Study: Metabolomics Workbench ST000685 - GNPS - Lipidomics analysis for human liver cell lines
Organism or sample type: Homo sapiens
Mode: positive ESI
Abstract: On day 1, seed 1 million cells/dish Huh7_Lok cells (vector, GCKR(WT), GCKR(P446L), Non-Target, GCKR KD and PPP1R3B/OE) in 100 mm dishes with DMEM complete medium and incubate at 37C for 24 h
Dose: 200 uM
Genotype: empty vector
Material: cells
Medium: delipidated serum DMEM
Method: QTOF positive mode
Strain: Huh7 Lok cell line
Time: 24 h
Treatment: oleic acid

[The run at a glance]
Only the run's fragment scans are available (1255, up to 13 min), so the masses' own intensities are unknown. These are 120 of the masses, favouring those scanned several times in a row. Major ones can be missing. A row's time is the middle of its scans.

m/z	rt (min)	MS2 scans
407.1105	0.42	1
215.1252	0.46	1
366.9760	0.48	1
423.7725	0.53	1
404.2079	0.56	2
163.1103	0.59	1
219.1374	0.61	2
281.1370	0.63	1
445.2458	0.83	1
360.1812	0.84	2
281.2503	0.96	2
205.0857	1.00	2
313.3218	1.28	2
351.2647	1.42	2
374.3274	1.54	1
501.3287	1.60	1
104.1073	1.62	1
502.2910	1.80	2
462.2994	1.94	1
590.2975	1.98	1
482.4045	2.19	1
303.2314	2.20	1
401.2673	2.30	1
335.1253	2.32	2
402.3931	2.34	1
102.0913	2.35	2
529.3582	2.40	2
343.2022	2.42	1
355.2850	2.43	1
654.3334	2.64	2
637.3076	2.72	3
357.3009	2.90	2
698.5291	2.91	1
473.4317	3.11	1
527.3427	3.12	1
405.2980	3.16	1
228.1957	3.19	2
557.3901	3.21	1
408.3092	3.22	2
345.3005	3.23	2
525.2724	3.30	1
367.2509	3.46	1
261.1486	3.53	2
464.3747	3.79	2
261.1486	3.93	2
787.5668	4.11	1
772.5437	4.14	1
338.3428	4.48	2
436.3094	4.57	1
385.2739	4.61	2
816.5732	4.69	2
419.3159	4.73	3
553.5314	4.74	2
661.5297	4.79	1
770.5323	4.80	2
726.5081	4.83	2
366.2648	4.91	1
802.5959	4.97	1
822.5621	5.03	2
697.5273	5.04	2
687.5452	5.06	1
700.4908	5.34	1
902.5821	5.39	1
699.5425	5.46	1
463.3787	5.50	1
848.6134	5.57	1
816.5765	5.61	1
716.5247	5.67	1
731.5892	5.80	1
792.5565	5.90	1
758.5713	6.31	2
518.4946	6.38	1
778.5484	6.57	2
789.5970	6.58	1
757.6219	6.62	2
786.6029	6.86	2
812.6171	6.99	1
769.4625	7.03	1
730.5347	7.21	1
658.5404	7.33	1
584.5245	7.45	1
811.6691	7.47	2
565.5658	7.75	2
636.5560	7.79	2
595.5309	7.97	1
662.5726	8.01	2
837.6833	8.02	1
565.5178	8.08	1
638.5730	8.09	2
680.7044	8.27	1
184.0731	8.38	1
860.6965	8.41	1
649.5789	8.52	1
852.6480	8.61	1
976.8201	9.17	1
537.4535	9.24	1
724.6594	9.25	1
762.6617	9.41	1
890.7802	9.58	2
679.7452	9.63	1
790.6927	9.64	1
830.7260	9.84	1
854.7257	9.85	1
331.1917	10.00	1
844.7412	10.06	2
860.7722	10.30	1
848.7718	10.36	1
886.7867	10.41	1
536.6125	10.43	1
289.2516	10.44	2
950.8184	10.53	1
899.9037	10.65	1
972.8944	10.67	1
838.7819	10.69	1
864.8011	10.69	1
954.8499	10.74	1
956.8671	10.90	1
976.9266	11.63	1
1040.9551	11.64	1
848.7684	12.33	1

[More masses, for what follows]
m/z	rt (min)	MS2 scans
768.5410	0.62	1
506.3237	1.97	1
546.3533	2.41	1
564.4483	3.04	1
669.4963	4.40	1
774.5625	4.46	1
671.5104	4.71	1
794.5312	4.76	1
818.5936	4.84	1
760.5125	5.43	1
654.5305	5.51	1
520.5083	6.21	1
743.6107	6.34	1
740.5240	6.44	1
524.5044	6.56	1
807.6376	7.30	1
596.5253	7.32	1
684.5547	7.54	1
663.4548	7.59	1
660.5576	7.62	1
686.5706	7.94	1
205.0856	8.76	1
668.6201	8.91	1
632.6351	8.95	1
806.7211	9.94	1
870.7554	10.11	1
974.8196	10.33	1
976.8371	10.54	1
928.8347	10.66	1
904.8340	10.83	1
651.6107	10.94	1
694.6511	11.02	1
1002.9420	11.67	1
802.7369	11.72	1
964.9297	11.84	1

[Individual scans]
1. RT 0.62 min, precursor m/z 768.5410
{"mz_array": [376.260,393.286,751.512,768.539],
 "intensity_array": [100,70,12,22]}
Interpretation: [2M+NH4]+ of C21H33N3O3; best candidate, uncertain: CC(C)(C)C(=O)Nc1cc(NC(=O)C(C)(C)C)cc(NC(=O)C(C)(C)C)c1. Estimated probability 0.63. Likely class: Benzene and substituted derivatives. Another ion of the same compound would help confirm this.
Peak assignments: 768.539 precursor; 751.512 C42H67N6O6+; 393.286 C21H37N4O3+; 376.260 C21H34N3O3+

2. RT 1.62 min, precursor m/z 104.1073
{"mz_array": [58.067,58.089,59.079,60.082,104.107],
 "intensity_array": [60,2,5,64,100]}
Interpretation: Likely Choline, C[N+](C)(C)CCO (C5H14NO, [M]+). Estimated probability 0.86. Likely class: Organonitrogen compounds. A better scan would help confirm this.
Peak assignments: 104.107 precursor; 60.082 C3H10N+ protonated trimethylamine
Candidates for C5H14NO [M]+, with the chance of each: Choline, C[N+](C)(C)CCO, p=0.86; not listed, p=0.14

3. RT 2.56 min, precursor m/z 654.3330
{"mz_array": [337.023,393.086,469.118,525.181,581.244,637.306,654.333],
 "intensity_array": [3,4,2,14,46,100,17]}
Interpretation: [M+NH4]+ of C33H50O8P2; best candidate, uncertain: CC(C)(C)c1ccc(OP2(=O)OCC3(CO2)COP(=O)(Oc2ccc(C(C)(C)C)cc2C(C)(C)C)OC3)c(C(C)(C)C)c1. Estimated probability 0.63.
Peak assignments: 654.333 precursor; 637.306 C33H51O8P2+; 581.244 C29H43O8P2+; 525.181 C25H35O8P2+
Candidates for C33H50O8P2 [M+NH4]+, with the chance of each: CC(C)(C)c1ccc(OP2(=O)OCC3(CO2)COP(=O)(Oc2ccc(C(C)(C)C)cc2C(C)(C)C)OC3)c(C(C)(C)C)c1, p=0.63; not listed, p=0.37

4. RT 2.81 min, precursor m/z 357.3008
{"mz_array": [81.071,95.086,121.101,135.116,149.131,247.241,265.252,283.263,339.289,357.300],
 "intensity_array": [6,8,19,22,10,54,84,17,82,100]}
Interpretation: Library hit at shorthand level: MG 18:1 | C21H40O4 | [M+H]+.
Peak assignments: 357.300 precursor; 339.289 C21H39O3+; 283.263 C18H35O2+; 265.252 C18H33O+; 247.241 C18H31+; 149.131 C11H17+; 135.116 C10H15+; 121.101 C9H13+; 95.086 C7H11+

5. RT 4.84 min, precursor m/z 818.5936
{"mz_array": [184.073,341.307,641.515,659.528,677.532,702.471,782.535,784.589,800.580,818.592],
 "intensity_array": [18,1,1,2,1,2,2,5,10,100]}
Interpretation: Tentatively the lipid PC 36:2;O2 (C44H84NO10P, [M+H]+). Estimated probability 0.53.
Peak assignments: 818.592 precursor; 800.580 C44H83NO9P+; 702.471 C37H69NO9P+; 677.532 C41H73O7+; 659.528 C41H71O6+; 184.073 C5H15NO4P+

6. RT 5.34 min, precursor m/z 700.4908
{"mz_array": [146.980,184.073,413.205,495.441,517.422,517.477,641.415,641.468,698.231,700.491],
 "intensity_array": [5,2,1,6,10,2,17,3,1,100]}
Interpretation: [M+Na]+ of C36H72NO8P. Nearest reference: PC 28:0; the fit is partial. Class: phosphatidylcholine.
Peak assignments: 700.491 precursor; 641.415 C33H63NaO8P+; 413.205 C19H35NaO6P+; 146.980 C2H5NaO4P+

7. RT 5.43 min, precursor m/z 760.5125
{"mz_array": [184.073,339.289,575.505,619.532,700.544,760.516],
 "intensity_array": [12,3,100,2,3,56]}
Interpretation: [M+H]+ of PS 34:2, C40H74NO10P (rule-based lipid annotation).
Peak assignments: 760.516 precursor; 575.505 C37H67O4+

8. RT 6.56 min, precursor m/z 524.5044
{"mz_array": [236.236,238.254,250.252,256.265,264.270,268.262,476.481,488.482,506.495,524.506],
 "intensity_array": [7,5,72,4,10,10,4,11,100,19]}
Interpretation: Tentatively the lipid Cer 33:1;O2 (C33H65NO3, [M+H]+). Estimated probability 0.52.
Peak assignments: 524.506 precursor; 506.495 C33H64NO2+; 488.482 C33H62NO+; 476.481 C32H62NO+; 268.262 C17H34NO+; 264.270 C18H34N+; 250.252 C17H32N+; 238.254 C16H32N+; 236.236 C16H30N+

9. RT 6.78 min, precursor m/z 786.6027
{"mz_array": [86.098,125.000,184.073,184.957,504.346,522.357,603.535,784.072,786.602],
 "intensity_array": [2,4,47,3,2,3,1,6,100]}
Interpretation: Level 3: PC 36:2 | C44H84NO8P | [M+H]+. Only the total of carbons and double bonds is known.
Peak assignments: 786.602 precursor; 522.357 C26H53NO7P+; 184.073 C5H15NO4P+; 125.000 C2H6O4P+

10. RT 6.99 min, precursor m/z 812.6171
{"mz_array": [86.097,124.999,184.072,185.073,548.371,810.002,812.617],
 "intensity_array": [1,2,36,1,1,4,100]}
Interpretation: [M+H]+ of PC 38:3, C46H86NO8P (rule-based lipid annotation).
Peak assignments: 812.617 precursor; 184.072 C5H15NO4P+; 124.999 C2H6O4P+

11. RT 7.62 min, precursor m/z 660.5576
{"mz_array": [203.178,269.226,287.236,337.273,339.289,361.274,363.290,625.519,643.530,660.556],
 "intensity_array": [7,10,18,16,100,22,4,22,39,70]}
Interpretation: diacylglycerol; DG 18:1_20:4; C41H70O5; [M+NH4]+. Double-bond positions are not determined.
Peak assignments: 660.556 precursor; 643.530 C41H71O5+; 625.519 C41H69O4+; 363.290 C23H39O3+; 361.274 C23H37O3+; 339.289 C21H39O3+; 337.273 C21H37O3+; 287.236 C20H31O+; 269.226 C20H29+; 203.178 C15H23+

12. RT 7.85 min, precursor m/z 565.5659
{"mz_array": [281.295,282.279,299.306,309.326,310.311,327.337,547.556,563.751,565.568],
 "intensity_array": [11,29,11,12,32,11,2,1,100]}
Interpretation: Tentatively N-[2-(hexadecanoylamino)ethyl]octadecanamide, CCCCCCCCCCCCCCCCCC(=O)NCCNC(=O)CCCCCCCCCCCCCCC or a related isomer (C36H72N2O2, [M+H]+). Estimated probability 0.58. Likely class: Fatty Acyls.
Peak assignments: 565.568 precursor; 547.556 C36H71N2O+; 327.337 C20H43N2O+; 310.311 C20H40NO+; 309.326 C20H41N2+; 299.306 C18H39N2O+; 282.279 C18H36NO+; 281.295 C18H37N2+

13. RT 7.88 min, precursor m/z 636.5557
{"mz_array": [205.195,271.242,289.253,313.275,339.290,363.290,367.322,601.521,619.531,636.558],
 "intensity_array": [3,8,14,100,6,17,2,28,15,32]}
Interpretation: Lipid: DG 16:0_20:3 (C39H70O5, [M+NH4]+).
Peak assignments: 636.558 precursor; 619.531 C39H71O5+; 601.521 C39H69O4+; 363.290 C23H39O3+; 339.290 C21H39O3+; 313.275 C19H37O3+; 289.253 C20H33O+; 271.242 C20H31+

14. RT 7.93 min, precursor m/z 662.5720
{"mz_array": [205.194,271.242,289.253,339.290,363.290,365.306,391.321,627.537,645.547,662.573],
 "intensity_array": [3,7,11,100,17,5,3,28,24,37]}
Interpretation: Level 3: DG 18:1_20:3 | C41H72O5 | [M+NH4]+.
Peak assignments: 662.573 precursor; 645.547 C41H73O5+; 627.537 C41H71O4+; 365.306 C23H41O3+; 363.290 C23H39O3+; 339.290 C21H39O3+; 289.253 C20H33O+; 271.242 C20H31+

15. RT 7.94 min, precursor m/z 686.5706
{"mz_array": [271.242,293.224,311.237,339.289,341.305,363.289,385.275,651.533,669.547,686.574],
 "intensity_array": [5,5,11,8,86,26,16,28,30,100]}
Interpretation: diacylglycerol; DG 40:6; C43H72O5; [M+NH4]+.
Peak assignments: 686.574 precursor; 669.547 C43H73O5+; 651.533 C43H71O4+; 385.275 C25H37O3+; 363.289 C23H39O3+; 341.305 C21H41O3+; 339.289 C21H39O3+; 311.237 C22H31O+; 293.224 C22H29+; 271.242 C20H31+

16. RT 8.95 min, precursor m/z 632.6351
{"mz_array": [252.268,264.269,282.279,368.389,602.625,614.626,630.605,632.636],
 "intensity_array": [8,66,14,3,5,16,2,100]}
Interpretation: The fragments point to ceramide: Cer 18:1;O2/24:0, C42H83NO3, [M+H-H2O]+. Double-bond positions are not determined.
Peak assignments: 632.636 precursor; 614.626 C42H80NO+; 602.625 C41H80NO+; 282.279 C18H36NO+; 264.269 C18H34N+; 252.268 C17H34N+

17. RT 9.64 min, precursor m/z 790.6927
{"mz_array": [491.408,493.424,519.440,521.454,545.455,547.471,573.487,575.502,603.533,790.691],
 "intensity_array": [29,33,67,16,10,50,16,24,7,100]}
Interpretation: triacylglycerol; TG 46:3; C49H88O6; [M+NH4]+.
Peak assignments: 790.691 precursor; 603.533 C39H71O4+; 575.502 C37H67O4+; 573.487 C37H65O4+; 547.471 C35H63O4+; 545.455 C35H61O4+; 521.454 C33H61O4+; 519.440 C33H59O4+; 493.424 C31H57O4+; 491.408 C31H55O4+

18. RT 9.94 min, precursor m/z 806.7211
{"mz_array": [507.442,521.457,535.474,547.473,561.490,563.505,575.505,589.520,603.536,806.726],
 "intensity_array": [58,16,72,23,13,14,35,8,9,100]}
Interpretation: triacylglycerol; TG 47:2; C50H92O6; [M+NH4]+.
Peak assignments: 806.726 precursor; 603.536 C39H71O4+; 589.520 C38H69O4+; 575.505 C37H67O4+; 563.505 C36H67O4+; 561.490 C36H65O4+; 547.473 C35H63O4+; 535.474 C34H63O4+; 521.457 C33H61O4+; 507.442 C32H59O4+

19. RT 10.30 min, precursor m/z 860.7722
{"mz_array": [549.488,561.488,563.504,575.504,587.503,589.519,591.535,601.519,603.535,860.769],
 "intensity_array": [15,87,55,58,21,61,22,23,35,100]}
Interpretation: [M+NH4]+ of TG 51:3, C54H98O6 (rule-based lipid annotation).
Peak assignments: 860.769 precursor; 603.535 C39H71O4+; 601.519 C39H69O4+; 591.535 C38H71O4+; 589.519 C38H69O4+; 587.503 C38H67O4+; 575.504 C37H67O4+; 563.504 C36H67O4+; 561.488 C36H65O4+; 549.488 C35H65O4+

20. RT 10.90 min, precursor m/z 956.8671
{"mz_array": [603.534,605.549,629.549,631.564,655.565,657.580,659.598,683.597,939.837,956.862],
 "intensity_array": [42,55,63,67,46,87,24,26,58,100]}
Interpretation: Level 3: TG 58:4 | C61H110O6 | [M+NH4]+.
Peak assignments: 956.862 precursor; 939.837 C61H111O6+; 683.597 C45H79O4+; 659.598 C43H79O4+; 657.580 C43H77O4+; 655.565 C43H75O4+; 631.564 C41H75O4+; 629.549 C41H73O4+; 605.549 C39H73O4+; 603.534 C39H71O4+

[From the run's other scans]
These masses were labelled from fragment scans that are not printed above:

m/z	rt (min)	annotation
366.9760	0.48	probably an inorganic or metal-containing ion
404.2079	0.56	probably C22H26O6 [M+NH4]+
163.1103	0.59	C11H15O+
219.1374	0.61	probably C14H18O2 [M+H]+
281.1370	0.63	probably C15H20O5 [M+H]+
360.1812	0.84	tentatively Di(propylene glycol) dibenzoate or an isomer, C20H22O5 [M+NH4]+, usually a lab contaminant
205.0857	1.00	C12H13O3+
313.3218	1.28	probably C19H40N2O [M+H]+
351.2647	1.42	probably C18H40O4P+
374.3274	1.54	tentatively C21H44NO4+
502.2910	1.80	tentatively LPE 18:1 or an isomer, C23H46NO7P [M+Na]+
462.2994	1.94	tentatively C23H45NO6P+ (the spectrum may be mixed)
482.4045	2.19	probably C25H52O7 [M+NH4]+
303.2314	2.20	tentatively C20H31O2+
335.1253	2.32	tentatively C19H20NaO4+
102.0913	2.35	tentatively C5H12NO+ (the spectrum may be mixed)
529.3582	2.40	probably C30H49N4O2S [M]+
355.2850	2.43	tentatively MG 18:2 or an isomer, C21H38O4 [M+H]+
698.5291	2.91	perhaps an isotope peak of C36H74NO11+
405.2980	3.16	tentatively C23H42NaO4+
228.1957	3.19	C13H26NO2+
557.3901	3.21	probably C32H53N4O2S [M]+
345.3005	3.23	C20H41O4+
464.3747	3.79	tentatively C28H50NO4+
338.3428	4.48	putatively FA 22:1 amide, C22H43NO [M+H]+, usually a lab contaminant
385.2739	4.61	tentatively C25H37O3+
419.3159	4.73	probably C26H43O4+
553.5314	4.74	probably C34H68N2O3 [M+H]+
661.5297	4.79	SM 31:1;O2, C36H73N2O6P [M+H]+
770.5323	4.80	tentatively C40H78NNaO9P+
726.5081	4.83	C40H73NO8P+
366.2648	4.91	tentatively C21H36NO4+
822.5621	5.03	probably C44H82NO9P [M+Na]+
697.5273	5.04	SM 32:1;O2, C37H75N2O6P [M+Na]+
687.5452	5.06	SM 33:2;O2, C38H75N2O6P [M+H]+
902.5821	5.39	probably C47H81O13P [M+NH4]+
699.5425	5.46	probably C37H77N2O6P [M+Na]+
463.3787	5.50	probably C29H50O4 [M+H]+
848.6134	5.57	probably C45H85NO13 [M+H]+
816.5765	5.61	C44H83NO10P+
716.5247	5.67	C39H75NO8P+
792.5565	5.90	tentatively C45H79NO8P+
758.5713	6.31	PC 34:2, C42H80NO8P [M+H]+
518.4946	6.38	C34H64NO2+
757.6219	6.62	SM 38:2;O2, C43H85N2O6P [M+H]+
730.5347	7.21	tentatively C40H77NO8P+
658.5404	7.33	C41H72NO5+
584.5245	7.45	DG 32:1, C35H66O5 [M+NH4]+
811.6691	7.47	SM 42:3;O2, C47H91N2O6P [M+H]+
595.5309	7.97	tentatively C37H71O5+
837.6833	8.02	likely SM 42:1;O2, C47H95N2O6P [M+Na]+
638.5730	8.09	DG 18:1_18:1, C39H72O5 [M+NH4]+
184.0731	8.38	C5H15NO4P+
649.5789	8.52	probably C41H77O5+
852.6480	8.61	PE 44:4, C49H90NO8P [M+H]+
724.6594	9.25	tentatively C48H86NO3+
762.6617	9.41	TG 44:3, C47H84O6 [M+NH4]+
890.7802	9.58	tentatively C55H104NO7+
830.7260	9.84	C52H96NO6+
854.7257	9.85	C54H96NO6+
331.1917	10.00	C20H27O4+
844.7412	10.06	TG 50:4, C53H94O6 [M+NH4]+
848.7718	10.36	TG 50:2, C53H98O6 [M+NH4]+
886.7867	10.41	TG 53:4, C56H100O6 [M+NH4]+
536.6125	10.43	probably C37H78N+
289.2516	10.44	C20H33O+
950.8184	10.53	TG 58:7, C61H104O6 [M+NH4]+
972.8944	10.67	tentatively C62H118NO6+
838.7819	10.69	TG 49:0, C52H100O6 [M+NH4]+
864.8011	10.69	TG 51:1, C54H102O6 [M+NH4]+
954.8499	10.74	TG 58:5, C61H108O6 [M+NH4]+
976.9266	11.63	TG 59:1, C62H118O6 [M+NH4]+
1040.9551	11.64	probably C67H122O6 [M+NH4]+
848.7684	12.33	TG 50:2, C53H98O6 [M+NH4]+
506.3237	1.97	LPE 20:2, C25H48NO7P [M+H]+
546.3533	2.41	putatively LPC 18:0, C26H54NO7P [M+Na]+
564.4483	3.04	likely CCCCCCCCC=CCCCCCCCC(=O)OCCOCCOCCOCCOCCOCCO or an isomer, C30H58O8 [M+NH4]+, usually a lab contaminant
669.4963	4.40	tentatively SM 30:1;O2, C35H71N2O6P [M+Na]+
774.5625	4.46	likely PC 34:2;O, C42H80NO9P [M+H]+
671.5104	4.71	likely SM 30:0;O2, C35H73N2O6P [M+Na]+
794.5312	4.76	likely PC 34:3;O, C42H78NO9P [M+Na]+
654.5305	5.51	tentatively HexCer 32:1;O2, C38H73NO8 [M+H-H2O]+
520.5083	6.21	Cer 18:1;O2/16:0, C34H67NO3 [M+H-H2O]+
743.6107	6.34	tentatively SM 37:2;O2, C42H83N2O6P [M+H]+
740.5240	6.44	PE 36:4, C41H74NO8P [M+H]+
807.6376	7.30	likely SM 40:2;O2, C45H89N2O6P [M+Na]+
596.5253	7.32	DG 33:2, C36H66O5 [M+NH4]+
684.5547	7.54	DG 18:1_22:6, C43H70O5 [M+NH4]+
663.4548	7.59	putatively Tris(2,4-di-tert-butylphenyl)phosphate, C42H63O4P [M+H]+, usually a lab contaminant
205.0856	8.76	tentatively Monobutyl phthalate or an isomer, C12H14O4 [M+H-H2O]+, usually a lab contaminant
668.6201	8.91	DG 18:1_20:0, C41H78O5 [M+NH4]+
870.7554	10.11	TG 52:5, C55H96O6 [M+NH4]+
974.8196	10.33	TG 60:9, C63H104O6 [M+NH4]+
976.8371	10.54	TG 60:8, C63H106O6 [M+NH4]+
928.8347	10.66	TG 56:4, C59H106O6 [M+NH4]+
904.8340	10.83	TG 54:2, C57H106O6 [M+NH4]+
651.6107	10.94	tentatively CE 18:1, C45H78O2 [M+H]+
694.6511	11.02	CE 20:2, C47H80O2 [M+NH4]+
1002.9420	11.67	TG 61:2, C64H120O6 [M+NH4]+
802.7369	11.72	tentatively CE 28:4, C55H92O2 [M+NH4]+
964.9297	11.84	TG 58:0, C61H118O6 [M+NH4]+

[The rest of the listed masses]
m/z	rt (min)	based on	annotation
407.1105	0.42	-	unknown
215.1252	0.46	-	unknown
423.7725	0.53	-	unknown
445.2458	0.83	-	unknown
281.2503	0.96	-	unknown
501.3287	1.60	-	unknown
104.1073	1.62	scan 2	likely Choline, C5H14NO [M]+
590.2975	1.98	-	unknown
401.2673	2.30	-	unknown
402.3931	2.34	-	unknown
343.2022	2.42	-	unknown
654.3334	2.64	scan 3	tentatively CC(C)(C)c1ccc(OP2(=O)OCC3(CO2)COP(=O)(Oc2ccc(C(C)(C)C)cc2C(C)(C)C)OC3)c(C(C)(C)C)c1, C33H50O8P2 [M+NH4]+, usually a lab contaminant
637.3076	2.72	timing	probably [M+H]+ of the molecule that gives 654.3334 (C33H50O8P2), usually a lab contaminant
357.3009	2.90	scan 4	putatively MG 18:1, C21H40O4 [M+H]+
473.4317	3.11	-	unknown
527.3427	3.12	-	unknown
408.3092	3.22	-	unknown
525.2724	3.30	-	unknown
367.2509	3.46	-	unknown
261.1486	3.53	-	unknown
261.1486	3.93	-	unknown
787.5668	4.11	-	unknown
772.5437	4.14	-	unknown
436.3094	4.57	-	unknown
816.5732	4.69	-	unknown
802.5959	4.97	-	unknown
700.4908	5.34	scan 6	tentatively PC 28:0 or an isomer, C36H72NO8P [M+Na]+
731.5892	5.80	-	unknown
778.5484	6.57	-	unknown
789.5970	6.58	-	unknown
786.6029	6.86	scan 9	PC 36:2, C44H84NO8P [M+H]+
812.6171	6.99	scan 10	PC 38:3, C46H86NO8P [M+H]+
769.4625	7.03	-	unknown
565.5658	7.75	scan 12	tentatively N-[2-(hexadecanoylamino)ethyl]octadecanamide or an isomer, C36H72N2O2 [M+H]+, usually a lab contaminant
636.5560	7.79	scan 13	DG 16:0_20:3, C39H70O5 [M+NH4]+
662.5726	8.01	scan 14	DG 18:1_20:3, C41H72O5 [M+NH4]+
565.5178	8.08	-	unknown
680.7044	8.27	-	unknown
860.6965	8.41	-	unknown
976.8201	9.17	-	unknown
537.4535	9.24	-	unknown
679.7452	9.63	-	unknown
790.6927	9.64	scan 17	TG 46:3, C49H88O6 [M+NH4]+
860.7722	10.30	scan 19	TG 51:3, C54H98O6 [M+NH4]+
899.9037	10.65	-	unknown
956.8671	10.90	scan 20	TG 58:4, C61H110O6 [M+NH4]+
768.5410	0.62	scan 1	tentatively CC(C)(C)C(=O)Nc1cc(NC(=O)C(C)(C)C)cc(NC(=O)C(C)(C)C)c1, C21H33N3O3 [2M+NH4]+, usually a lab contaminant
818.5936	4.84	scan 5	tentatively PC 36:2;O2, C44H84NO10P [M+H]+
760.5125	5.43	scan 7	PS 34:2, C40H74NO10P [M+H]+
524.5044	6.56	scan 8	tentatively Cer 33:1;O2, C33H65NO3 [M+H]+
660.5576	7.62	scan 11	DG 18:1_20:4, C41H70O5 [M+NH4]+
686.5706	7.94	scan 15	DG 40:6, C43H72O5 [M+NH4]+
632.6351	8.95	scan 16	Cer 18:1;O2/24:0, C42H83NO3 [M+H-H2O]+
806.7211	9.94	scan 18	TG 47:2, C50H92O6 [M+NH4]+

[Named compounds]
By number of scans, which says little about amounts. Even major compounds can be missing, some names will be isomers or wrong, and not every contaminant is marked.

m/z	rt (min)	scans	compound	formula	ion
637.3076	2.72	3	tentatively CC(C)(C)c1ccc(OP2(=O)OCC3(CO2)COP(=O)(Oc2ccc(C(C)(C)C)cc2C(C)(C)C)OC3)c(C(C)(C)C)c1, usually a lab contaminant	C33H50O8P2	probably [M+H]+
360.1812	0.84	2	tentatively Di(propylene glycol) dibenzoate or an isomer, usually a lab contaminant	C20H22O5	[M+NH4]+
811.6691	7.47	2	SM 42:3;O2	C47H91N2O6P	[M+H]+
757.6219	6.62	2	SM 38:2;O2	C43H85N2O6P	[M+H]+
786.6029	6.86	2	PC 36:2	C44H84NO8P	[M+H]+
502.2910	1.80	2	tentatively LPE 18:1 or an isomer	C23H46NO7P	[M+Na]+
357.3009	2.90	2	putatively MG 18:1	C21H40O4	[M+H]+
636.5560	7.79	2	DG 16:0_20:3	C39H70O5	[M+NH4]+
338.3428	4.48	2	putatively FA 22:1 amide, usually a lab contaminant	C22H43NO	[M+H]+
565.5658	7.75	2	tentatively N-[2-(hexadecanoylamino)ethyl]octadecanamide or an isomer, usually a lab contaminant	C36H72N2O2	[M+H]+
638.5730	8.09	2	DG 18:1_18:1	C39H72O5	[M+NH4]+
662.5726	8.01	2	DG 18:1_20:3	C41H72O5	[M+NH4]+
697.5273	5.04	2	SM 32:1;O2	C37H75N2O6P	[M+Na]+
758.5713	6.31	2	PC 34:2	C42H80NO8P	[M+H]+
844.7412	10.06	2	TG 50:4	C53H94O6	[M+NH4]+
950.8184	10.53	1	TG 58:7	C61H104O6	[M+NH4]+
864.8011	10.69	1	TG 51:1	C54H102O6	[M+NH4]+
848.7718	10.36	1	TG 50:2	C53H98O6	[M+NH4]+
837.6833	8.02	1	likely SM 42:1;O2	C47H95N2O6P	[M+Na]+
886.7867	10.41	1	TG 53:4	C56H100O6	[M+NH4]+
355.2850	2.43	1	tentatively MG 18:2 or an isomer	C21H38O4	[M+H]+
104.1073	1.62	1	likely Choline	C5H14NO	[M]+
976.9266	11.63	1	TG 59:1	C62H118O6	[M+NH4]+
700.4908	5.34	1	tentatively PC 28:0 or an isomer	C36H72NO8P	[M+Na]+
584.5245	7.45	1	DG 32:1	C35H66O5	[M+NH4]+
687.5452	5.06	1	SM 33:2;O2	C38H75N2O6P	[M+H]+
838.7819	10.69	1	TG 49:0	C52H100O6	[M+NH4]+
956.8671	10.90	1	TG 58:4	C61H110O6	[M+NH4]+
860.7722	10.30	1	TG 51:3	C54H98O6	[M+NH4]+
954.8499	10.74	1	TG 58:5	C61H108O6	[M+NH4]+
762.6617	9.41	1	TG 44:3	C47H84O6	[M+NH4]+
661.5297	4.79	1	SM 31:1;O2	C36H73N2O6P	[M+H]+
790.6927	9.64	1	TG 46:3	C49H88O6	[M+NH4]+
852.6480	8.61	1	PE 44:4	C49H90NO8P	[M+H]+
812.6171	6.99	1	PC 38:3	C46H86NO8P	[M+H]+
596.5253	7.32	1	DG 33:2	C36H66O5	[M+NH4]+
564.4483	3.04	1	likely CCCCCCCCC=CCCCCCCCC(=O)OCCOCCOCCOCCOCCOCCO or an isomer, usually a lab contaminant	C30H58O8	[M+NH4]+
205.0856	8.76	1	tentatively Monobutyl phthalate or an isomer, usually a lab contaminant	C12H14O4	[M+H-H2O]+
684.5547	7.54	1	DG 18:1_22:6	C43H70O5	[M+NH4]+
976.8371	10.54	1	TG 60:8	C63H106O6	[M+NH4]+
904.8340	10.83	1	TG 54:2	C57H106O6	[M+NH4]+
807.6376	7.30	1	likely SM 40:2;O2	C45H89N2O6P	[M+Na]+
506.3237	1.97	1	LPE 20:2	C25H48NO7P	[M+H]+
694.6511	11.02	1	CE 20:2	C47H80O2	[M+NH4]+
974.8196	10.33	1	TG 60:9	C63H104O6	[M+NH4]+
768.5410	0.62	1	tentatively CC(C)(C)C(=O)Nc1cc(NC(=O)C(C)(C)C)cc(NC(=O)C(C)(C)C)c1, usually a lab contaminant	C21H33N3O3	[2M+NH4]+
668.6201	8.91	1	DG 18:1_20:0	C41H78O5	[M+NH4]+
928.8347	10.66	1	TG 56:4	C59H106O6	[M+NH4]+
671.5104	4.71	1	likely SM 30:0;O2	C35H73N2O6P	[M+Na]+
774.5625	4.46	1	likely PC 34:2;O	C42H80NO9P	[M+H]+
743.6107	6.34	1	tentatively SM 37:2;O2	C42H83N2O6P	[M+H]+
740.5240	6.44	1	PE 36:4	C41H74NO8P	[M+H]+
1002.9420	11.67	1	TG 61:2	C64H120O6	[M+NH4]+
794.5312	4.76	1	likely PC 34:3;O	C42H78NO9P	[M+Na]+
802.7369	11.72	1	tentatively CE 28:4	C55H92O2	[M+NH4]+
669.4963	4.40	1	tentatively SM 30:1;O2	C35H71N2O6P	[M+Na]+
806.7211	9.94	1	TG 47:2	C50H92O6	[M+NH4]+
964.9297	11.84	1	TG 58:0	C61H118O6	[M+NH4]+
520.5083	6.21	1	Cer 18:1;O2/16:0	C34H67NO3	[M+H-H2O]+
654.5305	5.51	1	tentatively HexCer 32:1;O2	C38H73NO8	[M+H-H2O]+
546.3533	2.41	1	putatively LPC 18:0	C26H54NO7P	[M+Na]+
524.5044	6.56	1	tentatively Cer 33:1;O2	C33H65NO3	[M+H]+
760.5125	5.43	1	PS 34:2	C40H74NO10P	[M+H]+
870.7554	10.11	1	TG 52:5	C55H96O6	[M+NH4]+
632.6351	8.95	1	Cer 18:1;O2/24:0	C42H83NO3	[M+H-H2O]+
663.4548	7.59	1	putatively Tris(2,4-di-tert-butylphenyl)phosphate, usually a lab contaminant	C42H63O4P	[M+H]+
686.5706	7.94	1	DG 40:6	C43H72O5	[M+NH4]+
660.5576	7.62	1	DG 18:1_20:4	C41H70O5	[M+NH4]+
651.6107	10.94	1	tentatively CE 18:1	C45H78O2	[M+H]+
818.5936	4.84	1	tentatively PC 36:2;O2	C44H84NO10P	[M+H]+